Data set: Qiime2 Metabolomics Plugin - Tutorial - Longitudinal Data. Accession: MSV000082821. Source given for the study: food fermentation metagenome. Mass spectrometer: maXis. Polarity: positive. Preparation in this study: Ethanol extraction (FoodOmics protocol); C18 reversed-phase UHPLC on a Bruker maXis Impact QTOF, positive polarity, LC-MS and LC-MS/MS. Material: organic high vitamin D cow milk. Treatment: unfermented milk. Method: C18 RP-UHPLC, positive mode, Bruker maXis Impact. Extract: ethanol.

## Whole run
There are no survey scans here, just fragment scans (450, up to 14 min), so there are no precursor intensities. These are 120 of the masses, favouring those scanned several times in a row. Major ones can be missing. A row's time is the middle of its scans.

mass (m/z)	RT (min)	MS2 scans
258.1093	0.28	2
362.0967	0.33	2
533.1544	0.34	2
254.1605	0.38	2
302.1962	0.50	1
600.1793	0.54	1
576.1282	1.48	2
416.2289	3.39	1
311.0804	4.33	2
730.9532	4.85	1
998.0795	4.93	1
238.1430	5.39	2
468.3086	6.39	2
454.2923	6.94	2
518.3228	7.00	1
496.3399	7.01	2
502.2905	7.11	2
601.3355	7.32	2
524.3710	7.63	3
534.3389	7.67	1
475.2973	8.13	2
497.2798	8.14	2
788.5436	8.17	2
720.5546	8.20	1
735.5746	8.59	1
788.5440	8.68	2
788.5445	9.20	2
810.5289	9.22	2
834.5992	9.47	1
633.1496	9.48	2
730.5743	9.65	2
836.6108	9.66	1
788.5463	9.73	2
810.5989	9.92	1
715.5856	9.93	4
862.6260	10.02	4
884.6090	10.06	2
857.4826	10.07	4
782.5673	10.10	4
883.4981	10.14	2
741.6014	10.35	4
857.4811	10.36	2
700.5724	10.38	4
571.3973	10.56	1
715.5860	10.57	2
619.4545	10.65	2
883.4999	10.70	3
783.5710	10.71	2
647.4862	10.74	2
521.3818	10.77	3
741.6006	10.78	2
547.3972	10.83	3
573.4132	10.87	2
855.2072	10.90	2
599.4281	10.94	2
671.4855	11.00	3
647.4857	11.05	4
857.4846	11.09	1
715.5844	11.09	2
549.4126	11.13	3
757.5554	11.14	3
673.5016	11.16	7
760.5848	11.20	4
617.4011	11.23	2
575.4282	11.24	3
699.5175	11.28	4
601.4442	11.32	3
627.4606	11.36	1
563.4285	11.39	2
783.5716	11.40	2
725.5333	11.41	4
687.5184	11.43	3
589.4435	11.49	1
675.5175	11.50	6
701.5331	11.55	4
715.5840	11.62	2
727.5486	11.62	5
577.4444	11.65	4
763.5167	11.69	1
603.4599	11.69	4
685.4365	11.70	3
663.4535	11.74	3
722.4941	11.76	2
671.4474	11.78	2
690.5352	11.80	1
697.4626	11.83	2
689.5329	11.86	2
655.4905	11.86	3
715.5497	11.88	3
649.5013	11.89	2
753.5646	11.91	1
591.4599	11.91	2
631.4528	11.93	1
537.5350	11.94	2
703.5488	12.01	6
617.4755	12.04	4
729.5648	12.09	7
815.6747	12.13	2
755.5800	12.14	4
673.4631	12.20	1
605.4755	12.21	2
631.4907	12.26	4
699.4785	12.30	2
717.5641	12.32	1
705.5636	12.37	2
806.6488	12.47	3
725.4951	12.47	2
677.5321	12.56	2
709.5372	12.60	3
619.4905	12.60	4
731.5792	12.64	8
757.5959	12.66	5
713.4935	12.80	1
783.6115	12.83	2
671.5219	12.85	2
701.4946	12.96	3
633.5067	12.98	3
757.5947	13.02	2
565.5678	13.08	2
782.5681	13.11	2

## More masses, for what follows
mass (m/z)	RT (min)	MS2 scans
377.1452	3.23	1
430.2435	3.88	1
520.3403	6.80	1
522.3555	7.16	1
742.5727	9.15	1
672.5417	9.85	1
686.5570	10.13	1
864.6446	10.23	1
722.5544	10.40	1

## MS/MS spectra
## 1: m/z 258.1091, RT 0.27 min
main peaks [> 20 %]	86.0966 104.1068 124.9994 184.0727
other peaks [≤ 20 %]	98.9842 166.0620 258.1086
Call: Neutral formula C8H20NO6P ([M+H]+); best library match Glycero-3-phosphocholine, SMILES O(CC[N+](C)(C)C)P(=O)([O-])OCC(O)CO.
Assigned peaks:
- 258.1086 = C8H21NO6P+ (precursor)
- 184.0727 = C5H15NO4P+ phosphocholine head group
- 166.0620 = C5H13NO3P+ (loss of C3H8O3)
- 124.9994 = C2H6O4P+
- 104.1068 = C5H14NO+ choline
- 98.9842 = H4O4P+
- 86.0966 = C5H12N+

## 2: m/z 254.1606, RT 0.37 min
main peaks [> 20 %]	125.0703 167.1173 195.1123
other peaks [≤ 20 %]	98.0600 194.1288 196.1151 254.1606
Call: Tentatively Verpacamide A, NC(N)=NCCCC1NC(=O)C2CCCN2C1=O or a related isomer (C11H19N5O2, [M+H]+). Class: Carboxylic acids and derivatives.
Assigned peaks:
- 254.1606 = C11H20N5O2+ (precursor)
- 195.1123 = C10H15N2O2+ (loss of CH5N3)
- 194.1288 = C10H16N3O+ (loss of CH4N2O)
- 167.1173 = C9H15N2O+ (loss of C2H5N3O)
- 125.0703 = C6H9N2O+
- 98.0600 = C5H8NO+

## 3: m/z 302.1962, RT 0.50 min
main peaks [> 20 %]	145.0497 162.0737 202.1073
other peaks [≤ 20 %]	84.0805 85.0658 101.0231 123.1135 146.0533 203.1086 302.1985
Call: [M+H]+ of C15H27NO5, probably CC1(C)CC(O)CC(C)(C)N1CCOC(=O)CCC(=O)O.
Structure candidates for C15H27NO5 [M+H]+, most likely first:
- CC1(C)CC(O)CC(C)(C)N1CCOC(=O)CCC(=O)O (72%)
- not listed (28%)
Assigned peaks:
- 302.1985 = C15H28NO5+ (precursor)
- 202.1073 = C9H16NO4+
- 145.0497 = C6H9O4+
- 101.0231 = C4H5O3+
- 84.0805 = C5H10N+ tetrahydropyridinium (piperidine type)

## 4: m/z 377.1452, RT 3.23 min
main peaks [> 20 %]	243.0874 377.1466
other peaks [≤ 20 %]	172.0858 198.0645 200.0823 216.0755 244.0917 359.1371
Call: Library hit: Riboflavin; C17H20N4O6; [M+H]+; C(O)(C(O)CO)C(O)Cn1c2nc(=O)[nH]c(=O)c-2nc2cc(C)c(C)cc21.
Assigned peaks:
- 377.1466 = C17H21N4O6+ (precursor)
- 243.0874 = C12H11N4O2+
- 198.0645 = C11H8N3O+
- 172.0858 = C10H10N3+

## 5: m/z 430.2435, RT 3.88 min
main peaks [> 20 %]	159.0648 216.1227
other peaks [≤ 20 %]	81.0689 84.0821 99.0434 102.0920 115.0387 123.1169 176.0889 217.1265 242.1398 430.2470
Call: [M+H]+ of C21H35NO8, probably COC(=O)CCC(=O)OCCN1C(C)(C)CC(OC(=O)CCC(=O)OC)CC1(C)C. Class: Carboxylic acids and derivatives.
Structure candidates for C21H35NO8 [M+H]+, most likely first:
- COC(=O)CCC(=O)OCCN1C(C)(C)CC(OC(=O)CCC(=O)OC)CC1(C)C (78%)
- not listed (22%)
Assigned peaks:
- 430.2470 = C21H36NO8+ (precursor)
- 216.1227 = C10H18NO4+
- 159.0648 = C7H11O4+
- 123.1169 = C9H15+
- 115.0387 = C5H7O3+
- 102.0920 = C5H12NO+
- 99.0434 = C5H7O2+

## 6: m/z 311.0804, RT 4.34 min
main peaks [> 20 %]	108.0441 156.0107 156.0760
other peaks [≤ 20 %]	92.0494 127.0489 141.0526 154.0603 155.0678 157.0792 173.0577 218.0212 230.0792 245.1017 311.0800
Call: [M+H]+ of C12H14N4O4S, probably Sulfadimethoxine, COc1cc(NS(=O)(=O)c2ccc(N)cc2)nc(OC)n1.
Structure candidates for C12H14N4O4S [M+H]+, most likely first:
- Sulfadimethoxine, COc1cc(NS(=O)(=O)c2ccc(N)cc2)nc(OC)n1 (79%)
- sulphamoprine, COc1cc(OC)nc(NS(=O)(=O)c2ccc(N)cc2)n1 (9%)
- Sulfadoxine, COc1ncnc(NS(=O)(=O)c2ccc(N)cc2)c1OC (5%)
- not listed (7%)
Assigned peaks:
- 311.0800 = C12H15N4O4S+ (precursor)
- 245.1017 = C12H13N4O2+ (loss of H2O2S)
- 218.0212 = C6H8N3O4S+ (loss of C6H7N)
- 156.0760 = C6H10N3O2+
- 156.0107 = C6H6NO2S+
- 154.0603 = C6H8N3O2+
- 108.0441 = C6H6NO+
- 92.0494 = C6H6N+

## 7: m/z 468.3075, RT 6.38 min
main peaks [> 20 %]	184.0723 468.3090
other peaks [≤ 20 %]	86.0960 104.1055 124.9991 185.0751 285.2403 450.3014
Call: Level 3: LPC 14:0 | C22H46NO7P | [M+H]+.
Assigned peaks:
- 468.3090 = C22H47NO7P+ (precursor)
- 285.2403 = C17H33O3+
- 184.0723 = C5H15NO4P+
- 124.9991 = C2H6O4P+
- 86.0960 = C5H12N+

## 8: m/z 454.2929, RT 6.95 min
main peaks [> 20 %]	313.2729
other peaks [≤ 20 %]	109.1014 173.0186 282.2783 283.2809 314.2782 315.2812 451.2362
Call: Lipid: LPE 16:0 (C21H44NO7P, [M+H]+).
Assigned peaks:
- 313.2729 = C19H37O3+
- 282.2783 = C18H36NO+
- 109.1014 = C8H13+

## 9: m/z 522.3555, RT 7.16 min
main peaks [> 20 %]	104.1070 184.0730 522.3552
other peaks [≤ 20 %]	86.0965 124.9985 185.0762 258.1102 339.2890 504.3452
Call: LPC 18:1, C26H52NO7P, [M+H]+; lysophosphatidylcholine by its class-specific fragments.
Assigned peaks:
- 522.3552 = C26H53NO7P+ (precursor)
- 504.3452 = C26H51NO6P+ (loss of H2O)
- 339.2890 = C21H39O3+
- 184.0730 = C5H15NO4P+
- 124.9985 = C2H6O4P+
- 104.1070 = C5H14NO+
- 86.0965 = C5H12N+

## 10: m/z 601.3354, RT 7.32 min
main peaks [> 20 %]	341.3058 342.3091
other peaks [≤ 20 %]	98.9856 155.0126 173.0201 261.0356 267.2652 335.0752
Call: Probably LPI 18:0, C27H53O12P, as [M+H]+.
Assigned peaks:
- 341.3058 = C21H41O3+
- 261.0356 = C6H14O9P+
- 173.0201 = C3H10O6P+

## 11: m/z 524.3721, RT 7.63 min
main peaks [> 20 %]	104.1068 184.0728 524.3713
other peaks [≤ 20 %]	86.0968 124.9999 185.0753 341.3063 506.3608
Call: Fragments are those of a lysophosphatidylcholine. Mass fits LPC 18:0, C26H54NO7P, as [M+H]+. The spectrum gives chain length, not branching or attachment site.
Assigned peaks:
- 524.3713 = C26H55NO7P+ (precursor)
- 184.0728 = C5H15NO4P+
- 124.9999 = C2H6O4P+
- 104.1068 = C5H14NO+
- 86.0968 = C5H12N+

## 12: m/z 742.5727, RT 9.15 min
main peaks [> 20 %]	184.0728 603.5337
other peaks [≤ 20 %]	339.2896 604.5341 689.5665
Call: Level 3: PC O-34:3 | C42H80NO7P | [M+H]+.
Assigned peaks:
- 603.5337 = C39H71O4+
- 339.2896 = C21H39O3+
- 184.0728 = C5H15NO4P+

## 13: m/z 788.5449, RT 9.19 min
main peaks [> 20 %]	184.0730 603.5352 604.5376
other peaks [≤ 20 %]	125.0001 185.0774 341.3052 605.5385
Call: PS 36:2, C42H78NO10P, [M+H]+; phosphatidylserine by its class-specific fragments.
Assigned peaks:
- 603.5352 = C39H71O4+

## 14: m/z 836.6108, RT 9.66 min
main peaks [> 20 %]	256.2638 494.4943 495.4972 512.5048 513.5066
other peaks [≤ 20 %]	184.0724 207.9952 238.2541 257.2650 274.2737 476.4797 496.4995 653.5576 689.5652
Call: Probably Hex2Cer 32:0;O2, C44H85NO13, as [M+H]+.
Assigned peaks:
- 689.5652 = C43H77O6+
- 512.5048 = C32H66NO3+
- 494.4943 = C32H64NO2+
- 476.4797 = C32H62NO+
- 274.2737 = C16H36NO2+
- 256.2638 = C16H34NO+

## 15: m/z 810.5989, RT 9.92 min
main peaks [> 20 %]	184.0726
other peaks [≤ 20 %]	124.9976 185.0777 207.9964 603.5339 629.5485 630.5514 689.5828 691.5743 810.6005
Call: Lipid: PC 38:4 (C46H84NO8P, [M+H]+). Sum composition; the individual chains are not resolved.
Assigned peaks:
- 810.6005 = C46H85NO8P+ (precursor)
- 689.5828 = C40H82O6P+
- 629.5485 = C41H73O4+
- 184.0726 = C5H15NO4P+

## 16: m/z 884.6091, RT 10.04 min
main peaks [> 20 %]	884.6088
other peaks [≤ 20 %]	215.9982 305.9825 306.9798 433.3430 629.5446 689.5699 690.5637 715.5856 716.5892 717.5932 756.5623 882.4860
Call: Tentatively the lipid Hex2Cer 34:1;O2 (C46H87NO13, [M+Na]+). Another ion of the same compound would help confirm this.
Assigned peaks:
- 884.6088 = C46H87NNaO13+ (precursor)
- 756.5623 = C42H78NO10+

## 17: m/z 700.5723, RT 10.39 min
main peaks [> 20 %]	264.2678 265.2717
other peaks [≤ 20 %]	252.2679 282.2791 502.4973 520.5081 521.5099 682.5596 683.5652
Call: [M+H]+ of HexCer 18:1;O2/16:0, C40H77NO8 (rule-based lipid annotation). Double-bond positions are not determined.
Assigned peaks:
- 682.5596 = C40H76NO7+ (loss of H2O)
- 520.5081 = C34H66NO2+
- 502.4973 = C34H64NO+
- 282.2791 = C18H36NO+
- 264.2678 = C18H34N+
- 252.2679 = C17H34N+

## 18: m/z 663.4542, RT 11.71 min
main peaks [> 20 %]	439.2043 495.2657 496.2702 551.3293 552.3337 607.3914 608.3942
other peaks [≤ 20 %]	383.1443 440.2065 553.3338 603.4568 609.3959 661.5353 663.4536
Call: Level 2: Tris(2,4-di-tert-butylphenyl)phosphate | C42H63O4P | [M+H]+ | CC(C)(C)c1ccc(OP(=O)(Oc2ccc(C(C)(C)C)cc2C(C)(C)C)Oc2ccc(C(C)(C)C)cc2C(C)(C)C)c(C(C)(C)C)c1 A positional isomer or stereoisomer could give the same spectrum.
Assigned peaks:
- 663.4536 = C42H64O4P+ (precursor)
- 607.3914 = C38H56O4P+ (loss of C4H8)
- 551.3293 = C34H48O4P+
- 495.2657 = C30H40O4P+
- 439.2043 = C26H32O4P+

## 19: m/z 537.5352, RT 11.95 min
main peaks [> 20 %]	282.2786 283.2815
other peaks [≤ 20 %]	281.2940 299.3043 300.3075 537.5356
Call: Tentatively N-[2-(hexadecanoylamino)ethyl]hexadecanamide, CCCCCCCCCCCCCCCC(=O)NCCNC(=O)CCCCCCCCCCCCCCC or a related isomer (C34H68N2O2, [M+H]+).
Assigned peaks:
- 537.5356 = C34H69N2O2+ (precursor)
- 299.3043 = C18H39N2O+
- 282.2786 = C18H36NO+
- 281.2940 = C18H37N2+

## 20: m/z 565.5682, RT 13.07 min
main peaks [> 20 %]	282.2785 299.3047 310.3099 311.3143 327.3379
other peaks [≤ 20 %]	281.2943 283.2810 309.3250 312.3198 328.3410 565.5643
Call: [M+H]+ of C36H72N2O2; probably N-[2-(hexadecanoylamino)ethyl]octadecanamide, CCCCCCCCCCCCCCCCCC(=O)NCCNC(=O)CCCCCCCCCCCCCCC or a near isomer. Class: Fatty Acyls.
Assigned peaks:
- 565.5643 = C36H73N2O2+ (precursor)
- 327.3379 = C20H43N2O+
- 310.3099 = C20H40NO+
- 309.3250 = C20H41N2+
- 299.3047 = C18H39N2O+
- 282.2785 = C18H36NO+
- 281.2943 = C18H37N2+

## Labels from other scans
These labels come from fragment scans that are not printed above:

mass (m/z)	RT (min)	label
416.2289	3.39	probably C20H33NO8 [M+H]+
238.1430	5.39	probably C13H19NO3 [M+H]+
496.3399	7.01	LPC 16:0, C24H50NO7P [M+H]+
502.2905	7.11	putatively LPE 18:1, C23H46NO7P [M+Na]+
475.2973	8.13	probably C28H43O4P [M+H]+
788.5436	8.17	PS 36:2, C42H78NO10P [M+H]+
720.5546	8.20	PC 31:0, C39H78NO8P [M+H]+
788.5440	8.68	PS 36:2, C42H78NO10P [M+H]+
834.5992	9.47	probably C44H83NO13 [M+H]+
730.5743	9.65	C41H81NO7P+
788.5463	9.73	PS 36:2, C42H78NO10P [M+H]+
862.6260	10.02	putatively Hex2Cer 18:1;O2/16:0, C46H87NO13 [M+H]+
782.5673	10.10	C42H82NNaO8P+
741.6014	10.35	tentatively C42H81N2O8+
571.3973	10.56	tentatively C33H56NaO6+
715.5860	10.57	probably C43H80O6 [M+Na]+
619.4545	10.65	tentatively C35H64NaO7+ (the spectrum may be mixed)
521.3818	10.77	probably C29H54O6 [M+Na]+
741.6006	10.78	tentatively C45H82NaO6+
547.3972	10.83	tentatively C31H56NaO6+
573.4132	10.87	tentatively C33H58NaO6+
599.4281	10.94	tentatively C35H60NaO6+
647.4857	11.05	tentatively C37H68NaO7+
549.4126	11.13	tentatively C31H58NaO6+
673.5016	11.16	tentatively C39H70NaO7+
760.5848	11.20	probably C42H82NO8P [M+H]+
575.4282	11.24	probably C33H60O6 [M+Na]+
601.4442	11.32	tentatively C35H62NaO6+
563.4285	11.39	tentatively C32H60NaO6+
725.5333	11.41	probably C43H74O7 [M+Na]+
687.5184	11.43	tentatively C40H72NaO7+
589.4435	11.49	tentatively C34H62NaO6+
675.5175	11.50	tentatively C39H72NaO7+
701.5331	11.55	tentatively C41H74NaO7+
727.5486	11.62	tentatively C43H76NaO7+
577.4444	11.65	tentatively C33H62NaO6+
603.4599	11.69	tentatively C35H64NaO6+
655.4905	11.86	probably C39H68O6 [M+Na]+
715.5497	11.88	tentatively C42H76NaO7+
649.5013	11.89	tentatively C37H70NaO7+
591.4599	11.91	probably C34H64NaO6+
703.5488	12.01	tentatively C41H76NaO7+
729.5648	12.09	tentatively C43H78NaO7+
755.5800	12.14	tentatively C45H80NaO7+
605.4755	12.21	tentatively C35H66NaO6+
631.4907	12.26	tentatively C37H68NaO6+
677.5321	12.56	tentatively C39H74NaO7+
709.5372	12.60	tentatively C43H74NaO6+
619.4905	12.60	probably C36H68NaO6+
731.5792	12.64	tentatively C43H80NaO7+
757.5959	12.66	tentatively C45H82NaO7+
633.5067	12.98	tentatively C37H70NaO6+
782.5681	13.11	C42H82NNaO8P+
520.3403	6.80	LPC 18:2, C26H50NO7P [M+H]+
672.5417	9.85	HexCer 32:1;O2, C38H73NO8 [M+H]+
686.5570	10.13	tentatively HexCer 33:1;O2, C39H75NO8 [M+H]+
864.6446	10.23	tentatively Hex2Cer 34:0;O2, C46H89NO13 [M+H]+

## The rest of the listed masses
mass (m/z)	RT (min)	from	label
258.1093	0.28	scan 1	putatively Glycero-3-phosphocholine, C8H20NO6P [M+H]+
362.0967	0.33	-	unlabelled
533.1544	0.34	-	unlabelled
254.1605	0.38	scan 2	tentatively Verpacamide A or an isomer, C11H19N5O2 [M+H]+
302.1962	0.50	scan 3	likely CC1(C)CC(O)CC(C)(C)N1CCOC(=O)CCC(=O)O, C15H27NO5 [M+H]+, usually a lab contaminant
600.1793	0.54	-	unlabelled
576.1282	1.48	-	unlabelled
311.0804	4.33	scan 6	likely Sulfadimethoxine, C12H14N4O4S [M+H]+, often an added standard
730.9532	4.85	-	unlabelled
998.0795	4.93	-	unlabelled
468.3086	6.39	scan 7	LPC 14:0, C22H46NO7P [M+H]+
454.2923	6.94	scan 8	LPE 16:0, C21H44NO7P [M+H]+
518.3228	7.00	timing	probably [M+Na]+ of the molecule that gives 496.3399 (LPC 16:0)
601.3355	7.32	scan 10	likely LPI 18:0, C27H53O12P [M+H]+
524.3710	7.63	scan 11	LPC 18:0, C26H54NO7P [M+H]+
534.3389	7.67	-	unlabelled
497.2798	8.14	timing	probably [M+Na]+ of the molecule that gives 475.2973 (C28H43O4P)
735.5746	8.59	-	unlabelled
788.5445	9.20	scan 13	PS 36:2, C42H78NO10P [M+H]+
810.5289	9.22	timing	probably [M+Na]+ of the molecule that gives 788.5445 (PS 36:2)
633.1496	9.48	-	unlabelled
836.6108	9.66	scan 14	likely Hex2Cer 32:0;O2, C44H85NO13 [M+H]+
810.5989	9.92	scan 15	PC 38:4, C46H84NO8P [M+H]+
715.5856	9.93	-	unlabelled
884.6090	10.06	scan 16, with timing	probably [M+Na]+ of the molecule that gives 862.6260 (putatively Hex2Cer 18:1;O2/16:0)
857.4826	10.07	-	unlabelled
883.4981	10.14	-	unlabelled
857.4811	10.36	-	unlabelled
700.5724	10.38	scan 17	HexCer 18:1;O2/16:0, C40H77NO8 [M+H]+
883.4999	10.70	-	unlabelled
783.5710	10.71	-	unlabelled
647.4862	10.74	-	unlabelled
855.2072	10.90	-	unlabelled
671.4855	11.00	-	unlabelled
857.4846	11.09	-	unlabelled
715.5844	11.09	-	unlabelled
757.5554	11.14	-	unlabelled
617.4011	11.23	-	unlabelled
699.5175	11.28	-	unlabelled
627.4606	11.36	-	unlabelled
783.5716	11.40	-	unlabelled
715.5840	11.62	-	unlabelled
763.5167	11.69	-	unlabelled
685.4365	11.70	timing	probably [M+Na]+ of the molecule that gives 663.4535 (putatively Tris(2,4-di-tert-butylphenyl)phosphate), usually a lab contaminant
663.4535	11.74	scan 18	putatively Tris(2,4-di-tert-butylphenyl)phosphate, C42H63O4P [M+H]+, usually a lab contaminant
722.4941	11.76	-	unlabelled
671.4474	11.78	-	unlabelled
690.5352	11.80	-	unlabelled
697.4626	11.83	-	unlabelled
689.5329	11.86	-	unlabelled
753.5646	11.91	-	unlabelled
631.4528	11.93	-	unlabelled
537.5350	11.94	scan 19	tentatively N-[2-(hexadecanoylamino)ethyl]hexadecanamide or an isomer, C34H68N2O2 [M+H]+, usually a lab contaminant
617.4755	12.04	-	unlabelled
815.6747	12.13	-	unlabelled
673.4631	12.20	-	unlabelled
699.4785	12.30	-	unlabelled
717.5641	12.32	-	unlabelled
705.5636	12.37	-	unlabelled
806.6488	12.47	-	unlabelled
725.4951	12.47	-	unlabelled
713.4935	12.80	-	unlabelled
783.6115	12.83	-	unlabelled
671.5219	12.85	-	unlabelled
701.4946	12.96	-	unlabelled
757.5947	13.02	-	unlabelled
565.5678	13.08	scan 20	likely N-[2-(hexadecanoylamino)ethyl]octadecanamide or an isomer, C36H72N2O2 [M+H]+, usually a lab contaminant
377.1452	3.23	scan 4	putatively Riboflavin, C17H20N4O6 [M+H]+
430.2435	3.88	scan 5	likely COC(=O)CCC(=O)OCCN1C(C)(C)CC(OC(=O)CCC(=O)OC)CC1(C)C, C21H35NO8 [M+H]+, usually a lab contaminant
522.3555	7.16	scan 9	LPC 18:1, C26H52NO7P [M+H]+
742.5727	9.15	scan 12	PC O-34:3, C42H80NO7P [M+H]+
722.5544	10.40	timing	probably [M+Na]+ of the molecule that gives 700.5724 (HexCer 18:1;O2/16:0)

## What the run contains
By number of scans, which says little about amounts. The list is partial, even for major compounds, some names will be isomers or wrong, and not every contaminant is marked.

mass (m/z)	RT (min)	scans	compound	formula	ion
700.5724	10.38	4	HexCer 18:1;O2/16:0	C40H77NO8	[M+H]+
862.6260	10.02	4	putatively Hex2Cer 18:1;O2/16:0	C46H87NO13	[M+H]+
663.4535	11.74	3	putatively Tris(2,4-di-tert-butylphenyl)phosphate, usually a lab contaminant	C42H63O4P	[M+H]+
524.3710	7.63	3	LPC 18:0	C26H54NO7P	[M+H]+
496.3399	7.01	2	LPC 16:0	C24H50NO7P	[M+H]+
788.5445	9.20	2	PS 36:2	C42H78NO10P	[M+H]+
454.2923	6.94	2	LPE 16:0	C21H44NO7P	[M+H]+
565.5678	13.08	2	likely N-[2-(hexadecanoylamino)ethyl]octadecanamide or an isomer, usually a lab contaminant	C36H72N2O2	[M+H]+
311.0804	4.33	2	likely Sulfadimethoxine, often an added standard	C12H14N4O4S	[M+H]+
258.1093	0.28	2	putatively Glycero-3-phosphocholine	C8H20NO6P	[M+H]+
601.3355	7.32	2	likely LPI 18:0	C27H53O12P	[M+H]+
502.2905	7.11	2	putatively LPE 18:1	C23H46NO7P	[M+Na]+
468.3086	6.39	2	LPC 14:0	C22H46NO7P	[M+H]+
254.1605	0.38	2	tentatively Verpacamide A or an isomer	C11H19N5O2	[M+H]+
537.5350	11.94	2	tentatively N-[2-(hexadecanoylamino)ethyl]hexadecanamide or an isomer, usually a lab contaminant	C34H68N2O2	[M+H]+
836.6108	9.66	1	likely Hex2Cer 32:0;O2	C44H85NO13	[M+H]+
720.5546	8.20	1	PC 31:0	C39H78NO8P	[M+H]+
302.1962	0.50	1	likely CC1(C)CC(O)CC(C)(C)N1CCOC(=O)CCC(=O)O, usually a lab contaminant	C15H27NO5	[M+H]+
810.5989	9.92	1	PC 38:4	C46H84NO8P	[M+H]+
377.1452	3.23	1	putatively Riboflavin	C17H20N4O6	[M+H]+
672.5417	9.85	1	HexCer 32:1;O2	C38H73NO8	[M+H]+
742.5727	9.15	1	PC O-34:3	C42H80NO7P	[M+H]+
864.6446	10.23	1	tentatively Hex2Cer 34:0;O2	C46H89NO13	[M+H]+
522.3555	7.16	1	LPC 18:1	C26H52NO7P	[M+H]+
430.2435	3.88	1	likely COC(=O)CCC(=O)OCCN1C(C)(C)CC(OC(=O)CCC(=O)OC)CC1(C)C, usually a lab contaminant	C21H35NO8	[M+H]+
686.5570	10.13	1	tentatively HexCer 33:1;O2	C39H75NO8	[M+H]+
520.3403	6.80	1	LPC 18:2	C26H50NO7P	[M+H]+